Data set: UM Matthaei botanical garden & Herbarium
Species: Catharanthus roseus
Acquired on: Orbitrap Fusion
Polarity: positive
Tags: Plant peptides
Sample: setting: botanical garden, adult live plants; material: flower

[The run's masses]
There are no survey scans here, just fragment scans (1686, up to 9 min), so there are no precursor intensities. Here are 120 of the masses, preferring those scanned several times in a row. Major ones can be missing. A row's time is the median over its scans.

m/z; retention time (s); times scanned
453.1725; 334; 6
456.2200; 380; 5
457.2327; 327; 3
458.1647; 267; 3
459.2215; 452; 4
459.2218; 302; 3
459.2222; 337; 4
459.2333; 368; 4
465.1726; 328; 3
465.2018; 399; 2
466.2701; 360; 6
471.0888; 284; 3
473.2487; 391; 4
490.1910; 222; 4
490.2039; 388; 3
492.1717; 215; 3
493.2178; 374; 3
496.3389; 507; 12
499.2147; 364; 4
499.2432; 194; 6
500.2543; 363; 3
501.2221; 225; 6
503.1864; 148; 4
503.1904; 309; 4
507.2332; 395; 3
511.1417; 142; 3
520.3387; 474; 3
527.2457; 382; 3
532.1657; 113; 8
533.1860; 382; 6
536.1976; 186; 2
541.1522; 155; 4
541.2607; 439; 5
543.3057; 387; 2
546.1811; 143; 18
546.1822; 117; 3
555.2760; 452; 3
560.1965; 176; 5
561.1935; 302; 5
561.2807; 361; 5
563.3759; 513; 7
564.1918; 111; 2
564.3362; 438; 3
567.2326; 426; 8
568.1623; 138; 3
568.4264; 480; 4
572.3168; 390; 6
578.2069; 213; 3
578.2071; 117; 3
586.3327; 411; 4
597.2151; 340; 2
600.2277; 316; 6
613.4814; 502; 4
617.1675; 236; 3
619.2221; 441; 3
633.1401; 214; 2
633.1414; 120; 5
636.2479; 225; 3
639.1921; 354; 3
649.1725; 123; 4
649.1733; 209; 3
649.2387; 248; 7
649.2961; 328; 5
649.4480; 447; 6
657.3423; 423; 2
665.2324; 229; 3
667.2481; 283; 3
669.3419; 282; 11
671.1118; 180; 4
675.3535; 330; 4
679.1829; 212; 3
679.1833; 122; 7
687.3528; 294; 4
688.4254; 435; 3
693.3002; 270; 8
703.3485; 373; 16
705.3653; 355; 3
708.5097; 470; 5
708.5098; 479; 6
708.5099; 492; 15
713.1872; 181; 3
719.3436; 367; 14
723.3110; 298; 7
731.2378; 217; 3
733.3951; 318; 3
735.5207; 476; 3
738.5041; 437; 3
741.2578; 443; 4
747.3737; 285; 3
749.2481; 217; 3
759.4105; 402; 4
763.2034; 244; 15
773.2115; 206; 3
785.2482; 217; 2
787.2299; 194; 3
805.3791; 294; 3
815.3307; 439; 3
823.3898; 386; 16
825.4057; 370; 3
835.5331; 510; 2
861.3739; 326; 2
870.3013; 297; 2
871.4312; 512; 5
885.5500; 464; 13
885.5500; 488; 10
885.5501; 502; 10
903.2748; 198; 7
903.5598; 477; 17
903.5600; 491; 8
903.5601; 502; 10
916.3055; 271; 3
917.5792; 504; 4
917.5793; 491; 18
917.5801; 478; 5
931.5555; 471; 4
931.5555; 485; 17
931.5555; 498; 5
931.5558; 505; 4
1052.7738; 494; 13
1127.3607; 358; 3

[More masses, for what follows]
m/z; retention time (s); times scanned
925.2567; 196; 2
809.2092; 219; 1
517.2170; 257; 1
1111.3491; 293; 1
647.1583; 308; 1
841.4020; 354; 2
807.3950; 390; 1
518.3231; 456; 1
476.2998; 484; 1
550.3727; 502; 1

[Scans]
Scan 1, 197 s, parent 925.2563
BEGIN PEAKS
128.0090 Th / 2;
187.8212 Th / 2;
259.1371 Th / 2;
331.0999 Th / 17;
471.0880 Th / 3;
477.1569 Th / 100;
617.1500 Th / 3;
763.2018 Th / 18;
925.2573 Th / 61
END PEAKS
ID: [M+Na]+ of C39H50O24; a weak lead is CC1OC(OCC2OC(Oc3c(-c4ccc(O)cc4)oc4cc(OC5OC(CO)C(O)C(O)C5O)cc(O)c4c3=O)C(OC3OC(C)C(O)C(O)C3O)C(O)C2O)C(O)C(O)C1O or something close to it. Confidence 0.53. Class: Flavonoids.
Ranked candidates for C39H50O24 [M+Na]+: CC1OC(OCC2OC(Oc3c(-c4ccc(O)cc4)oc4cc(OC5OC(CO)C(O)C(O)C5O)cc(O)c4c3=O)C(OC3OC(C)C(O)C(O)C3O)C(O)C2O)C(O)C(O)C1O: 13%; CC1OC(OC2C(C)OC(OCC3OC(Oc4c(-c5ccc(O)cc5)oc5cc(OC6OC(CO)C(O)C(O)C6O)cc(O)c5c4=O)C(O)C(O)C3O)C(O)C2O)C(O)C(O)C1O (in silico): 3%; none of these: 84%
Peaks: 331.0999 C12H20NaO9+; 477.1569 C18H30NaO13+; 763.2018 C33H40NaO19+; 925.2573 C39H50NaO24+ precursor

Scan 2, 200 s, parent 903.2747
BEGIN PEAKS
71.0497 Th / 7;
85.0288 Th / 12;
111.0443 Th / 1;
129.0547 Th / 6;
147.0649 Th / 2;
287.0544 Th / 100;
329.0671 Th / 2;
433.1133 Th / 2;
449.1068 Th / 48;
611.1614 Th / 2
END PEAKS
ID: Elutes with scan 1, and together they fit one molecule, C39H50O24, as [M+Na]+ there and [M+H]+ here. Without that clue: Level 2: C39H50O24 | [M+H]+ | CC1OC(OCC2OC(Oc3c(-c4ccc(O)cc4)oc4cc(OC5OC(CO)C(O)C(O)C5OC5OC(C)C(O)C(O)C5O)cc(O)c4c3=O)C(O)C(O)C2O)C(O)C(O)C1O Stereochemistry is not determined. Class: Flavonoids.
Peaks: 71.0497 C4H7O+; 85.0288 C4H5O2+; 129.0547 C6H9O3+; 147.0649 C6H11O4+; 287.0544 C15H11O6+; 449.1068 C21H21O11+; 611.1614 C27H31O16+

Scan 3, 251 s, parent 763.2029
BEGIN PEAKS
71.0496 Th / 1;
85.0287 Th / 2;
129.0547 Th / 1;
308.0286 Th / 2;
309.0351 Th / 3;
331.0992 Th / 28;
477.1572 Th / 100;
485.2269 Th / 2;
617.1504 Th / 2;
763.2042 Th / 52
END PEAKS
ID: C33H40O19, [M+Na]+: Clitorin or an isomer (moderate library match). CC1OC(OCC2OC(Oc3c(-c4ccc(O)cc4)oc4cc(O)cc(O)c4c3=O)C(OC3OC(C)C(O)C(O)C3O)C(O)C2O)C(O)C(O)C1O. Compound class: Phenylpropanoids and polyketides / Flavonoids.
Peaks: 71.0496 C4H7O+; 85.0287 C4H5O2+; 129.0547 C6H9O3+; 331.0992 C12H20NaO9+; 477.1572 C18H30NaO13+; 763.2042 C33H40NaO19+ precursor

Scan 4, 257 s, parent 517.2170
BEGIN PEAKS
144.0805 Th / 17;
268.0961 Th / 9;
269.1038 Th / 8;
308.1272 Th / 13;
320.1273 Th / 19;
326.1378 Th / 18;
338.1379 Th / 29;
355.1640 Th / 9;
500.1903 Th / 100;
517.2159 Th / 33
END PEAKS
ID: [M+H]+ of C26H32N2O9; probably Strictosidinic acid, C=CC1C(OC2OC(CO)C(O)C(O)C2O)OC=C(C(=O)O)C1CC1NCCc2c1[nH]c1ccccc21 or a near isomer. Confidence 0.86. Class: Prenol lipids.
Peaks: 144.0805 C10H10N+; 268.0961 C16H14NO3+; 308.1272 C19H18NO3+; 320.1273 C20H18NO3+; 326.1378 C19H20NO4+; 338.1379 C20H20NO4+; 355.1640 C20H23N2O4+; 500.1903 C26H30NO9+ loss of NH3; 517.2159 C26H33N2O9+ precursor

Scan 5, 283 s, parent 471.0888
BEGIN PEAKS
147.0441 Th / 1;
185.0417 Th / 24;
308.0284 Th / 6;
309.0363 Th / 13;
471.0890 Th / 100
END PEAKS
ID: [M+Na]+ of C21H20O11; probably Kaempferol-3-O-glucoside, O=c1c(OC2OC(CO)C(O)C(O)C2O)c(-c2ccc(O)cc2)oc2cc(O)cc(O)c12 or a near isomer. Confidence 0.81. Class: Flavonoids.
Peaks: 185.0417 C6H10NaO5+; 308.0284 C15H9NaO6+•; 309.0363 C15H10NaO6+; 471.0890 C21H20NaO11+ precursor

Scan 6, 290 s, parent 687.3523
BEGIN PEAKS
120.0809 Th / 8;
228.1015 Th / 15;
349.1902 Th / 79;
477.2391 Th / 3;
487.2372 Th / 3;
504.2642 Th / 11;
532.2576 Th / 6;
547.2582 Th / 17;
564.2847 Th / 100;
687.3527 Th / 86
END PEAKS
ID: [M+H]+ of C42H46N4O5; a weak lead is CCC12CC(C(=O)OC)=C3Nc4ccccc4C34CCN(C(c3ccc5c(c3)C36CCN7CC=CC8(CCC3(N5)C(C(=O)OC)C8)C76)C3OC31)C42 or something close to it. Confidence 0.51.
Peaks: 120.0809 C8H10N+; 228.1015 C14H14NO2+; 349.1902 C22H25N2O2+; 504.2642 C33H34N3O2+; 532.2576 C34H34N3O3+; 547.2582 C35H35N2O4+; 564.2847 C35H38N3O4+; 687.3527 C42H47N4O5+ precursor

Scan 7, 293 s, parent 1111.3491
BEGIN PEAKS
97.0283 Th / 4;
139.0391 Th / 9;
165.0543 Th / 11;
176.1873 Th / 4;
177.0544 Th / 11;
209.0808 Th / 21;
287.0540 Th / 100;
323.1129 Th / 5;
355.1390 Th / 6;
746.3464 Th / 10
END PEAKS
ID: [M+Na]+ of C48H64O28; a weak lead is CC=C1C(OC2OC(CO)C(O)C(O)C2O)OC=C(C(=O)OC)C1CC(=O)OCCc1ccc(OOC2OC(COC(=O)CC3C(C(=O)OC)=COC(OC4OC(CO)C(O)C(O)C4O)C3=CC)C(O)C(O)C2O)cc1 or something close to it. Confidence 0.50. Class: Saccharolipids. Another ion of the same compound would help confirm this.
Peaks: 97.0283 C5H5O2+; 139.0391 C7H7O3+; 165.0543 C9H9O3+; 177.0544 C10H9O3+; 209.0808 C11H13O4+; 287.0540 C15H11O6+; 323.1129 C16H19O7+; 355.1390 C17H23O8+

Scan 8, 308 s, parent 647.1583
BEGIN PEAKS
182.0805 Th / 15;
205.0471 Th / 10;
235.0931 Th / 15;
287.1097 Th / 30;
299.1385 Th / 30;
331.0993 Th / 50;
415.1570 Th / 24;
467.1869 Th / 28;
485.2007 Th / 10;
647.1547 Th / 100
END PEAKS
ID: [M+Na]+ of C28H32O16; a weak lead is isorhamnetin-3-O-rutinoside, COc1cc(-c2oc3cc(O)cc(O)c3c(=O)c2OC2OC(COC3OC(C)C(O)C(O)C3O)C(O)C(O)C2O)ccc1O or something close to it.

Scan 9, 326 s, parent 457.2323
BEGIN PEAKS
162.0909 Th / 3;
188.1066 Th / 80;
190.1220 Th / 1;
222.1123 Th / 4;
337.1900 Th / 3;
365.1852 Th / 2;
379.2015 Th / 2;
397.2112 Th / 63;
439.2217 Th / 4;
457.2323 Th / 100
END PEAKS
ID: C25H32N2O6, seen as [M+H]+. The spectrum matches Vindoline, CCC12C=CCN3CCC4(c5ccc(OC)cc5N(C)C4C(O)(C(=O)OC)C1OC(C)=O)C32 (MSI level 2). Class: Alkaloids and derivatives > Plumeran-type alkaloids.
Peaks: 162.0909 C10H12NO+; 188.1066 C12H14NO+; 222.1123 C12H16NO3+; 337.1900 C21H25N2O2+; 365.1852 C22H25N2O3+ loss of C3H8O3; 379.2015 C23H27N2O3+ loss of C2H6O3; 397.2112 C23H29N2O4+ loss of C2H4O2; 439.2217 C25H31N2O5+ loss of H2O; 457.2323 C25H33N2O6+ precursor

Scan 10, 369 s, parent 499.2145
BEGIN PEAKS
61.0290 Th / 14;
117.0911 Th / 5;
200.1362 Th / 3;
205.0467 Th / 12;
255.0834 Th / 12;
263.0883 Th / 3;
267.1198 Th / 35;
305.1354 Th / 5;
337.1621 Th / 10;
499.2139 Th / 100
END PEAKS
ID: [M+Na]+ of C22H36O11; a weak lead is C=CC1C(OC2OC(CO)C(O)C(O)C2O)OC=C(C(=O)OC)C1CC(OC)OCCCC or something close to it. Confidence 0.59. Class: Prenol lipids.
Peaks: 61.0290 C2H5O2+; 117.0911 C6H13O2+; 205.0467 C9H10NaO4+; 255.0834 C10H16NaO6+; 263.0883 C12H16NaO5+; 267.1198 C12H20NaO5+; 305.1354 C15H22NaO5+; 337.1621 C16H26NaO6+; 499.2139 C22H36NaO11+ precursor

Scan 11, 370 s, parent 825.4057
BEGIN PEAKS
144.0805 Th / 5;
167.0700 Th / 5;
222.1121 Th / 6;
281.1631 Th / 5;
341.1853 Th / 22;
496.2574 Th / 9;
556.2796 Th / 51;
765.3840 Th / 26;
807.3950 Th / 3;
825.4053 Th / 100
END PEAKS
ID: Level 3: C46H56N4O10 | [M+H]+ | O(C)C(=O)C1(O)C(OC(C)=O)C2(CC)C=CCN3CCC4(c5cc(C6(C(=O)OC)CC(CC(=O)CC)CN(C=O)CCc7c6[nH]c6ccccc76)c(OC)cc5N(C)C14)C32 or isomer. Class: Alkaloids and derivatives > Plumeran-type alkaloids.
Peaks: 144.0805 C10H10N+; 167.0700 C9H11O3+; 222.1121 C12H16NO3+; 281.1631 C15H23NO4+•; 341.1853 C20H25N2O3+; 496.2574 C31H34N3O3+; 556.2796 C33H38N3O5+; 765.3840 C44H53N4O8+ loss of C2H4O2; 807.3950 C46H55N4O9+ loss of H2O; 825.4053 C46H57N4O10+ precursor

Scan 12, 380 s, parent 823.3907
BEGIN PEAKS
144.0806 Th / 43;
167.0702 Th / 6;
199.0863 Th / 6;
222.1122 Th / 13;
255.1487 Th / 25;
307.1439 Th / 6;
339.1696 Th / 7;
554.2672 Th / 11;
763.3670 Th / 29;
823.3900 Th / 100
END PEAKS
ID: [M+H]+ of C46H54N4O10; a weak lead is CCC1=CN(C=O)CCc2c([nH]c3ccccc23)C(C(=O)OC)(c2cc3c(cc2OC)N(C)C2C(O)(C(=O)OC)C(OC(C)=O)C4(CC)C=CCN5CCC32C54)CC(=O)C1 or something close to it. Confidence 0.52.
Ranked candidates for C46H54N4O10 [M+H]+: CCC1=CN(C=O)CCc2c([nH]c3ccccc23)C(C(=O)OC)(c2cc3c(cc2OC)N(C)C2C(O)(C(=O)OC)C(OC(C)=O)C4(CC)C=CCN5CCC32C54)CC(=O)C1: 21%; CCC12OC1C1CN(CCc3c([nH]c4ccccc34)C(C(=O)OC)(c3cc4c(cc3OC)N(C)C3C(O)(C(=O)OC)C(OC(C)=O)C5(CC)C=CCN6CCC43C65)C1)C2=O: 7%; none of these: 72%
Peaks: 144.0806 C10H10N+; 167.0702 C9H11O3+; 199.0863 C12H11N2O+; 222.1122 C12H16NO3+; 255.1487 C16H19N2O+; 307.1439 C19H19N2O2+; 339.1696 C20H23N2O3+; 763.3670 C44H51N4O8+ loss of C2H4O2; 823.3900 C46H55N4O10+ precursor

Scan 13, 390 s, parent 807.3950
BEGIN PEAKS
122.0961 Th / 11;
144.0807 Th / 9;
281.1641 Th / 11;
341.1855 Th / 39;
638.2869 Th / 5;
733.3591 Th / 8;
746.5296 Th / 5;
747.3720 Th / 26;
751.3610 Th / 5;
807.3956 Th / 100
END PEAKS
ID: [M+H]+ of C46H54N4O9; a weak lead is CCC1=CC2CN(CCc3c([nH]c4ccccc34)C(C(=O)OC)(c3cc4c(cc3OC)N(C=O)C3C(O)(C(=O)OC)C(OC(C)=O)C5(CC)C=CCN6CCC43C65)C2)C1 or something close to it. Confidence 0.50.
Ranked candidates for C46H54N4O9 [M+H]+: CCC1=CC2CN(CCc3c([nH]c4ccccc34)C(C(=O)OC)(c3cc4c(cc3OC)N(C=O)C3C(O)(C(=O)OC)C(OC(C)=O)C5(CC)C=CCN6CCC43C65)C2)C1: 34%; C#CC1(O)CC2CN(CCc3c([nH]c4ccccc34)C(C(=O)OC)(c3cc4c(cc3OC)N(C)C3C(O)(C(=O)OC)C(OC(C)=O)C5(CC)C=CCN6CCC43C65)C2)C1: 10%; CCC12CN3CCc4c5n(c6ccccc46)C(C(=O)OC)(c4cc6c(cc4OC)N(C)C4C(O)(C(=O)OC)C(OC(C)=O)C7(CC)C=CCN8CCC64C87)CC(C53)C1O2: 5%; CCC12CN3CCC45C(=Nc6ccccc64)C(C(=O)OC)(c4cc6c(cc4OC)N(C)C4C(O)(C(=O)OC)C(C(=O)OC)C7(CC)C=CCN8CCC64C87)CC(C1O2)C35: 3%; none of these: 48%
Peaks: 122.0961 C8H12N+; 144.0807 C10H10N+; 281.1641 C18H21N2O+; 341.1855 C20H25N2O3+; 638.2869 C37H40N3O7+; 733.3591 C43H49N4O7+ loss of C3H6O2; 747.3720 C44H51N4O7+ loss of C2H4O2; 751.3610 C44H51N2O9+ loss of C2H4N2; 807.3956 C46H55N4O9+ precursor

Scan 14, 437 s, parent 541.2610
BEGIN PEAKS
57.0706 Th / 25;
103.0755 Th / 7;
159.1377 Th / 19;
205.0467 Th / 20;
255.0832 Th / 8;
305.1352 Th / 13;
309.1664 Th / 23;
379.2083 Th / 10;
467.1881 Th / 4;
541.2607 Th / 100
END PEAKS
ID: [M+Na]+ of C25H42O11; a weak lead is C=CC1C(OC2OC(CO)C(O)C(O)C2O)OC=C(C(=O)OC)C1CC(OCCCC)OCCCC or something close to it. Confidence 0.68. Class: Prenol lipids.
Peaks: 57.0706 C4H9+; 103.0755 C5H11O2+; 159.1377 C9H19O2+; 205.0467 C9H10NaO4+; 255.0832 C10H16NaO6+; 305.1352 C15H22NaO5+; 309.1664 C15H26NaO5+; 379.2083 C19H32NaO6+; 467.1881 C21H32NaO10+ loss of C4H10O; 541.2607 C25H42NaO11+ precursor

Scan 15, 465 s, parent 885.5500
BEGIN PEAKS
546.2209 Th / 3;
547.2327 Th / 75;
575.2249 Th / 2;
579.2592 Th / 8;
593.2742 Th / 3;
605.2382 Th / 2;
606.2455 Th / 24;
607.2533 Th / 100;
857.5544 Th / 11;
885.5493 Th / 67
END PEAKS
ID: [M+H]+ of C55H72N4O6; a weak lead is Pheophytin-b, C=Cc1c(C)c2cc3nc(c4c5[nH]c(cc6nc(cc1[nH]2)C(C=O)=C6CC)c(C)c5C(=O)C4C(=O)OC)C(CCC(=O)OCC=C(C)CCCC(C)CCCC(C)CCCC(C)C)C3C or something close to it. Confidence 0.67. Class: Tetrapyrroles and derivatives.
Peaks: 547.2327 C33H31N4O4+; 579.2592 C34H35N4O5+; 606.2455 C35H34N4O6+•; 607.2533 C35H35N4O6+; 857.5544 C54H73N4O5+ loss of CO; 885.5493 C55H73N4O6+ precursor

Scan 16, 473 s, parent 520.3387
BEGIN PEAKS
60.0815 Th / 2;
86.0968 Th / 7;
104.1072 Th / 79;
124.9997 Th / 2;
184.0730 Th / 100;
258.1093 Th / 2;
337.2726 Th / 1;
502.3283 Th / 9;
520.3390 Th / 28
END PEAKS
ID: LPC 18:2, C26H50NO7P, [M+H]+; lysophosphatidylcholine by its class-specific fragments.
Peaks: 86.0968 C5H12N+; 104.1072 C5H14NO+; 184.0730 C5H15NO4P+; 502.3283 C26H49NO6P+ loss of H2O; 520.3390 C26H51NO7P+ precursor

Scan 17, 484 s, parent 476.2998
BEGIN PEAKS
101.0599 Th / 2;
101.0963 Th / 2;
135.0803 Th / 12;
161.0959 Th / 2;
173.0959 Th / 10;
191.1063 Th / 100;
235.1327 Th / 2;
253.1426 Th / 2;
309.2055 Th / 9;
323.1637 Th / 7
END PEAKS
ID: Likely CCCCOCCOCC(O)COc1ccc(C(C)(C)c2ccc(OCC3CO3)cc2)cc1 (C27H38O6, [M+NH4]+). Confidence 0.78. Class: Benzene and substituted derivatives.
Ranked candidates for C27H38O6 [M+NH4]+: CCCCOCCOCC(O)COc1ccc(C(C)(C)c2ccc(OCC3CO3)cc2)cc1: 78%; none of these: 22%
Peaks: 135.0803 C9H11O+; 173.0959 C12H13O+; 191.1063 C12H15O2+ from *C(C)(C)c1ccc(OCC2CO2)cc1; 309.2055 C18H29O4+ from *C(C)(C)c1ccc(OCC(O)COCCOCCCC)cc1

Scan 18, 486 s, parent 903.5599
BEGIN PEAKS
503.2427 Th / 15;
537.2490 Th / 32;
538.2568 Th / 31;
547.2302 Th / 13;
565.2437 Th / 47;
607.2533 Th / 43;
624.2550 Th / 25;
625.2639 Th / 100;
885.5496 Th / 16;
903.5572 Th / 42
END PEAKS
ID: [M+H]+ of C55H74N4O7; a weak lead is C=Cc1c(C)c2cc3nc(c4c5nc(cc6[nH]c(cc1[nH]2)c(C)c6CC)C(C)=C5C(=O)OC4(O)C(=O)OC)C(CCC(=O)OCC=C(C)CCCC(C)CCCC(C)CCCC(C)C)C3C or something close to it. Confidence 0.62. Class: Tetrapyrroles and derivatives.
Peaks: 537.2490 C32H33N4O4+; 547.2302 C30H33N3O7+•; 565.2437 C33H33N4O5+; 607.2533 C35H35N4O6+; 624.2550 C35H36N4O7+•; 625.2639 C35H37N4O7+; 885.5496 C55H73N4O6+ loss of H2O; 903.5572 C55H75N4O7+ precursor

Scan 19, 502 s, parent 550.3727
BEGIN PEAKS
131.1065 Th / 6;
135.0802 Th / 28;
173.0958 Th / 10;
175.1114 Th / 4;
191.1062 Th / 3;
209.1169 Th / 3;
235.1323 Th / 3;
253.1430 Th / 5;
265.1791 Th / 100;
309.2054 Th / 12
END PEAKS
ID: Tentatively CCCCOCCOCC(O)COc1ccc(C(C)(C)c2ccc(OCC(O)COCCCC)cc2)cc1 (C31H48O7, [M+NH4]+). Confidence 0.65. Class: Benzene and substituted derivatives.
Ranked candidates for C31H48O7 [M+NH4]+: CCCCOCCOCC(O)COc1ccc(C(C)(C)c2ccc(OCC(O)COCCCC)cc2)cc1: 65%; CC(C)COCCOCC(O)COc1ccc(C(C)(C)c2ccc(OCC(O)COCC(C)C)cc2)cc1 (in silico): 3%; none of these: 32%
Peaks: 131.1065 C7H15O2+; 135.0802 C9H11O+; 173.0958 C12H13O+; 253.1430 C14H21O4+; 265.1791 C16H25O3+; 309.2054 C18H29O4+

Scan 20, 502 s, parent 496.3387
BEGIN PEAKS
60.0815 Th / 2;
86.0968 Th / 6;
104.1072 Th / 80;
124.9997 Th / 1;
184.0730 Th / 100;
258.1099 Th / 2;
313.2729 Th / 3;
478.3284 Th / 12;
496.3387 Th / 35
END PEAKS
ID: Fragments are those of a lysophosphatidylcholine. Mass fits LPC 16:0, C24H50NO7P, as [M+H]+.
Peaks: 86.0968 C5H12N+; 104.1072 C5H14NO+; 184.0730 C5H15NO4P+; 478.3284 C24H49NO6P+ loss of H2O; 496.3387 C24H51NO7P+ precursor

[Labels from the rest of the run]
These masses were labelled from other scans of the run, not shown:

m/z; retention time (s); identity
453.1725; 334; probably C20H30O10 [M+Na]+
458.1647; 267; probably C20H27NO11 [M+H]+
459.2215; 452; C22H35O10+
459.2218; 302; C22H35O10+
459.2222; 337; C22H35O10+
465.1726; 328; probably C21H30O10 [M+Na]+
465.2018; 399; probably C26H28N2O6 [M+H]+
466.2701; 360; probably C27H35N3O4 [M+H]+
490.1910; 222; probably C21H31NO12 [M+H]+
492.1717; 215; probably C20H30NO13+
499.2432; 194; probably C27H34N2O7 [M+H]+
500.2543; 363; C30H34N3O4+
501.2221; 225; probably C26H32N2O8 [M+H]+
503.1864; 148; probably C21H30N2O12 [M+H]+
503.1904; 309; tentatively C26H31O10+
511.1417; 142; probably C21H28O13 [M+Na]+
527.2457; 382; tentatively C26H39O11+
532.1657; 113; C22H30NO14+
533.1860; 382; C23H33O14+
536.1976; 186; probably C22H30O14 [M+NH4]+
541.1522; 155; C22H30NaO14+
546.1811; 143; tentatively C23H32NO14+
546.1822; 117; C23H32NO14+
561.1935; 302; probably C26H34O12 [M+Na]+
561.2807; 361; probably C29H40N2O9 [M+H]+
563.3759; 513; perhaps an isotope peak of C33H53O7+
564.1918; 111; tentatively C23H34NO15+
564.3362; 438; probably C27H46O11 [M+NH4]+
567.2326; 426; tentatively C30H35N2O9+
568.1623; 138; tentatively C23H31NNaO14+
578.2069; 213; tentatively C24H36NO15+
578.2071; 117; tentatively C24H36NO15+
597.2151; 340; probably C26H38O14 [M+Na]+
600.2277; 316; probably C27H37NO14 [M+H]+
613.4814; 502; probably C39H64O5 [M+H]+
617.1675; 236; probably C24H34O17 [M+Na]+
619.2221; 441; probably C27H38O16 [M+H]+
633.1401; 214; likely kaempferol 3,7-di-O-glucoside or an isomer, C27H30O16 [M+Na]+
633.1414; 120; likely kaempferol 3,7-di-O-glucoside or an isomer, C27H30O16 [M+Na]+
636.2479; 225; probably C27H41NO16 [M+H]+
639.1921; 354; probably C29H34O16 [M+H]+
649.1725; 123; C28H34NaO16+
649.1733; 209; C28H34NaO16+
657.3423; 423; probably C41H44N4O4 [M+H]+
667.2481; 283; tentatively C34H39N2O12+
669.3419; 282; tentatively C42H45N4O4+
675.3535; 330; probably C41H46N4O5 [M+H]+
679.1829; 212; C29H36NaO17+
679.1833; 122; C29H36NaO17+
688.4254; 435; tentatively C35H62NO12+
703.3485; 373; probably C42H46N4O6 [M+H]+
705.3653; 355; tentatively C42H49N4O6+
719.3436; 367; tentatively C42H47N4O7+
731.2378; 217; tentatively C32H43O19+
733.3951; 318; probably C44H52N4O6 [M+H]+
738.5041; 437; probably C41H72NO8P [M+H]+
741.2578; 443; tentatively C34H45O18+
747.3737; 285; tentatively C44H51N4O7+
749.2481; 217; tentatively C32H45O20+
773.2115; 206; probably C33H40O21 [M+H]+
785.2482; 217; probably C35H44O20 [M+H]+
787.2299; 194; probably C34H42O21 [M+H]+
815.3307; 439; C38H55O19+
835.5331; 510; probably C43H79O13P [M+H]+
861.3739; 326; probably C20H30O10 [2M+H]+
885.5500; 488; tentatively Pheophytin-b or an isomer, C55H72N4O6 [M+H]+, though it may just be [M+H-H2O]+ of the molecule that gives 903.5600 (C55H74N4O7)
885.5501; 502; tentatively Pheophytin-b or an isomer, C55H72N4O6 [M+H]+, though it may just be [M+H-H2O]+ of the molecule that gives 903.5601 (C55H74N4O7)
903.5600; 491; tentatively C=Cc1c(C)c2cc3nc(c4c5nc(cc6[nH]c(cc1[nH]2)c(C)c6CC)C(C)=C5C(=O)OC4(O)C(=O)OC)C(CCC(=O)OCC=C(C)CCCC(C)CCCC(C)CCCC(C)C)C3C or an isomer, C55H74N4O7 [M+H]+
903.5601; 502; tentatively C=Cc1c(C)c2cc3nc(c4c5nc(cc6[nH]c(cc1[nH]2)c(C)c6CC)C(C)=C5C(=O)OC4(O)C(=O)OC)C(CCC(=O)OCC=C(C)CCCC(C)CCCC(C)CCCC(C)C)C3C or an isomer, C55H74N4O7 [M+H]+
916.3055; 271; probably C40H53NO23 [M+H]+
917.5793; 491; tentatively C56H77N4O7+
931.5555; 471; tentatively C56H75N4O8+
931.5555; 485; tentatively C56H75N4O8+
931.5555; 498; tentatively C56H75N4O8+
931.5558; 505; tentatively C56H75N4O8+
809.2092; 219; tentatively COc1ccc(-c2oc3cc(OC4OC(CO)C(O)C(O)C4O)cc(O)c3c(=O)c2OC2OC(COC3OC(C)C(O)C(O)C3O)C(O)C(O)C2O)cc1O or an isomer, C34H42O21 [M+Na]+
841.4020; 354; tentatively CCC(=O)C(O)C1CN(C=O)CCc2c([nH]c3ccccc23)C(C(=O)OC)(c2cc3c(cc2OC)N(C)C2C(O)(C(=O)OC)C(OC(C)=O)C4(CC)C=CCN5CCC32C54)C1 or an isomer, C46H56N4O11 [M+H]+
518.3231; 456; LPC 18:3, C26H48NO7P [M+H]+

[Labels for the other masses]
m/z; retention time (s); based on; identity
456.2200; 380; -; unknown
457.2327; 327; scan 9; putatively Vindoline, C25H32N2O6 [M+H]+
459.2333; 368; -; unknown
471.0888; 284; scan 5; likely Kaempferol-3-O-glucoside or an isomer, C21H20O11 [M+Na]+
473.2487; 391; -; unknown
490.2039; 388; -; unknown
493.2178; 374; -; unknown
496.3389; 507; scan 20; LPC 16:0, C24H50NO7P [M+H]+
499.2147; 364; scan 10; tentatively C=CC1C(OC2OC(CO)C(O)C(O)C2O)OC=C(C(=O)OC)C1CC(OC)OCCCC or an isomer, C22H36O11 [M+Na]+
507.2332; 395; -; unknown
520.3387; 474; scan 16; LPC 18:2, C26H50NO7P [M+H]+
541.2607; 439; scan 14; tentatively C=CC1C(OC2OC(CO)C(O)C(O)C2O)OC=C(C(=O)OC)C1CC(OCCCC)OCCCC or an isomer, C25H42O11 [M+Na]+
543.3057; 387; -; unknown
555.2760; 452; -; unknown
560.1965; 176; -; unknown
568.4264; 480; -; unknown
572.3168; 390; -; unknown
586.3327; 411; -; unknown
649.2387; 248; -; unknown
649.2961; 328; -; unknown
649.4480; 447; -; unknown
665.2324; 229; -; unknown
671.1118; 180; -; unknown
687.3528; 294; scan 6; tentatively CCC12CC(C(=O)OC)=C3Nc4ccccc4C34CCN(C(c3ccc5c(c3)C36CCN7CC=CC8(CCC3(N5)C(C(=O)OC)C8)C76)C3OC31)C42 or an isomer, C42H46N4O5 [M+H]+
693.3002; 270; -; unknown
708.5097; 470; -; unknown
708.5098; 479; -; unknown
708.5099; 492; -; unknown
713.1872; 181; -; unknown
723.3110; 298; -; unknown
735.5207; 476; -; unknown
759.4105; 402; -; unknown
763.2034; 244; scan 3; tentatively Clitorin or an isomer, C33H40O19 [M+Na]+
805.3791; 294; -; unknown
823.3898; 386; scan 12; tentatively CCC1=CN(C=O)CCc2c([nH]c3ccccc23)C(C(=O)OC)(c2cc3c(cc2OC)N(C)C2C(O)(C(=O)OC)C(OC(C)=O)C4(CC)C=CCN5CCC32C54)CC(=O)C1 or an isomer, C46H54N4O10 [M+H]+
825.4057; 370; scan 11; tentatively CCC(=O)CC1CN(C=O)CCc2c([nH]c3ccccc23)C(C(=O)OC)(c2cc3c(cc2OC)N(C)C2C(O)(C(=O)OC)C(OC(C)=O)C4(CC)C=CCN5CCC32C54)C1 or an isomer, C46H56N4O10 [M+H]+
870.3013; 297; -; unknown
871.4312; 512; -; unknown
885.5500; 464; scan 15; tentatively Pheophytin-b or an isomer, C55H72N4O6 [M+H]+
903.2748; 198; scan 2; putatively CC1OC(OCC2OC(Oc3c(-c4ccc(O)cc4)oc4cc(OC5OC(CO)C(O)C(O)C5OC5OC(C)C(O)C(O)C5O)cc(O)c4c3=O)C(O)C(O)C2O)C(O)C(O)C1O or an isomer, C39H50O24 [M+H]+
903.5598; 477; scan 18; tentatively C=Cc1c(C)c2cc3nc(c4c5nc(cc6[nH]c(cc1[nH]2)c(C)c6CC)C(C)=C5C(=O)OC4(O)C(=O)OC)C(CCC(=O)OCC=C(C)CCCC(C)CCCC(C)CCCC(C)C)C3C or an isomer, C55H74N4O7 [M+H]+
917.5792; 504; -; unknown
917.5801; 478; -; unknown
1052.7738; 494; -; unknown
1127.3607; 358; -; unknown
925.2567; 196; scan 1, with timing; tentatively CC1OC(OCC2OC(Oc3c(-c4ccc(O)cc4)oc4cc(OC5OC(CO)C(O)C(O)C5O)cc(O)c4c3=O)C(OC3OC(C)C(O)C(O)C3O)C(O)C2O)C(O)C(O)C1O or an isomer, C39H50O24 [M+Na]+, though it may just be [M+Na]+ of the molecule that gives 903.2748 (C39H50O24)
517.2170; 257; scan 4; likely Strictosidinic acid or an isomer, C26H32N2O9 [M+H]+
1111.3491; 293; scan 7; tentatively CC=C1C(OC2OC(CO)C(O)C(O)C2O)OC=C(C(=O)OC)C1CC(=O)OCCc1ccc(OOC2OC(COC(=O)CC3C(C(=O)OC)=COC(OC4OC(CO)C(O)C(O)C4O)C3=CC)C(O)C(O)C2O)cc1 or an isomer, C48H64O28 [M+Na]+
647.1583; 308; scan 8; tentatively isorhamnetin-3-O-rutinoside or an isomer, C28H32O16 [M+Na]+
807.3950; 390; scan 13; tentatively CCC1=CC2CN(CCc3c([nH]c4ccccc34)C(C(=O)OC)(c3cc4c(cc3OC)N(C=O)C3C(O)(C(=O)OC)C(OC(C)=O)C5(CC)C=CCN6CCC43C65)C2)C1 or an isomer, C46H54N4O9 [M+H]+
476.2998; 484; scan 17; likely CCCCOCCOCC(O)COc1ccc(C(C)(C)c2ccc(OCC3CO3)cc2)cc1, C27H38O6 [M+NH4]+, usually a lab contaminant
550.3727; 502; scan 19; tentatively CCCCOCCOCC(O)COc1ccc(C(C)(C)c2ccc(OCC(O)COCCCC)cc2)cc1, C31H48O7 [M+NH4]+, usually a lab contaminant

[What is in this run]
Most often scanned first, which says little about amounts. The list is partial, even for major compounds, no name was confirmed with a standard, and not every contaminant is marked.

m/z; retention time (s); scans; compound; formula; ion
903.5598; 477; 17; tentatively C=Cc1c(C)c2cc3nc(c4c5nc(cc6[nH]c(cc1[nH]2)c(C)c6CC)C(C)=C5C(=O)OC4(O)C(=O)OC)C(CCC(=O)OCC=C(C)CCCC(C)CCCC(C)CCCC(C)C)C3C or an isomer; C55H74N4O7; [M+H]+
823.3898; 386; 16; tentatively CCC1=CN(C=O)CCc2c([nH]c3ccccc23)C(C(=O)OC)(c2cc3c(cc2OC)N(C)C2C(O)(C(=O)OC)C(OC(C)=O)C4(CC)C=CCN5CCC32C54)CC(=O)C1 or an isomer; C46H54N4O10; [M+H]+
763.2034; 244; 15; tentatively Clitorin or an isomer; C33H40O19; [M+Na]+
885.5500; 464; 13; tentatively Pheophytin-b or an isomer; C55H72N4O6; [M+H]+
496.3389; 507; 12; LPC 16:0; C24H50NO7P; [M+H]+
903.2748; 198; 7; putatively CC1OC(OCC2OC(Oc3c(-c4ccc(O)cc4)oc4cc(OC5OC(CO)C(O)C(O)C5OC5OC(C)C(O)C(O)C5O)cc(O)c4c3=O)C(O)C(O)C2O)C(O)C(O)C1O or an isomer; C39H50O24; [M+H]+
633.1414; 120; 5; likely kaempferol 3,7-di-O-glucoside or an isomer; C27H30O16; [M+Na]+
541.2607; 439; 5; tentatively C=CC1C(OC2OC(CO)C(O)C(O)C2O)OC=C(C(=O)OC)C1CC(OCCCC)OCCCC or an isomer; C25H42O11; [M+Na]+
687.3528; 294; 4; tentatively CCC12CC(C(=O)OC)=C3Nc4ccccc4C34CCN(C(c3ccc5c(c3)C36CCN7CC=CC8(CCC3(N5)C(C(=O)OC)C8)C76)C3OC31)C42 or an isomer; C42H46N4O5; [M+H]+
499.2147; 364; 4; tentatively C=CC1C(OC2OC(CO)C(O)C(O)C2O)OC=C(C(=O)OC)C1CC(OC)OCCCC or an isomer; C22H36O11; [M+Na]+
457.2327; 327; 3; putatively Vindoline; C25H32N2O6; [M+H]+
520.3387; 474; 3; LPC 18:2; C26H50NO7P; [M+H]+
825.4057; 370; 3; tentatively CCC(=O)CC1CN(C=O)CCc2c([nH]c3ccccc23)C(C(=O)OC)(c2cc3c(cc2OC)N(C)C2C(O)(C(=O)OC)C(OC(C)=O)C4(CC)C=CCN5CCC32C54)C1 or an isomer; C46H56N4O10; [M+H]+
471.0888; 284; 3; likely Kaempferol-3-O-glucoside or an isomer; C21H20O11; [M+Na]+
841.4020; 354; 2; tentatively CCC(=O)C(O)C1CN(C=O)CCc2c([nH]c3ccccc23)C(C(=O)OC)(c2cc3c(cc2OC)N(C)C2C(O)(C(=O)OC)C(OC(C)=O)C4(CC)C=CCN5CCC32C54)C1 or an isomer; C46H56N4O11; [M+H]+
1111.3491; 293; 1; tentatively CC=C1C(OC2OC(CO)C(O)C(O)C2O)OC=C(C(=O)OC)C1CC(=O)OCCc1ccc(OOC2OC(COC(=O)CC3C(C(=O)OC)=COC(OC4OC(CO)C(O)C(O)C4O)C3=CC)C(O)C(O)C2O)cc1 or an isomer; C48H64O28; [M+Na]+
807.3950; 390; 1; tentatively CCC1=CC2CN(CCc3c([nH]c4ccccc34)C(C(=O)OC)(c3cc4c(cc3OC)N(C=O)C3C(O)(C(=O)OC)C(OC(C)=O)C5(CC)C=CCN6CCC43C65)C2)C1 or an isomer; C46H54N4O9; [M+H]+
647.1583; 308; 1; tentatively isorhamnetin-3-O-rutinoside or an isomer; C28H32O16; [M+Na]+
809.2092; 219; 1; tentatively COc1ccc(-c2oc3cc(OC4OC(CO)C(O)C(O)C4O)cc(O)c3c(=O)c2OC2OC(COC3OC(C)C(O)C(O)C3O)C(O)C(O)C2O)cc1O or an isomer; C34H42O21; [M+Na]+
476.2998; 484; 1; likely CCCCOCCOCC(O)COc1ccc(C(C)(C)c2ccc(OCC3CO3)cc2)cc1, usually a lab contaminant; C27H38O6; [M+NH4]+
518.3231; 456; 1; LPC 18:3; C26H48NO7P; [M+H]+
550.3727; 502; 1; tentatively CCCCOCCOCC(O)COc1ccc(C(C)(C)c2ccc(OCC(O)COCCCC)cc2)cc1, usually a lab contaminant; C31H48O7; [M+NH4]+
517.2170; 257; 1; likely Strictosidinic acid or an isomer; C26H32N2O9; [M+H]+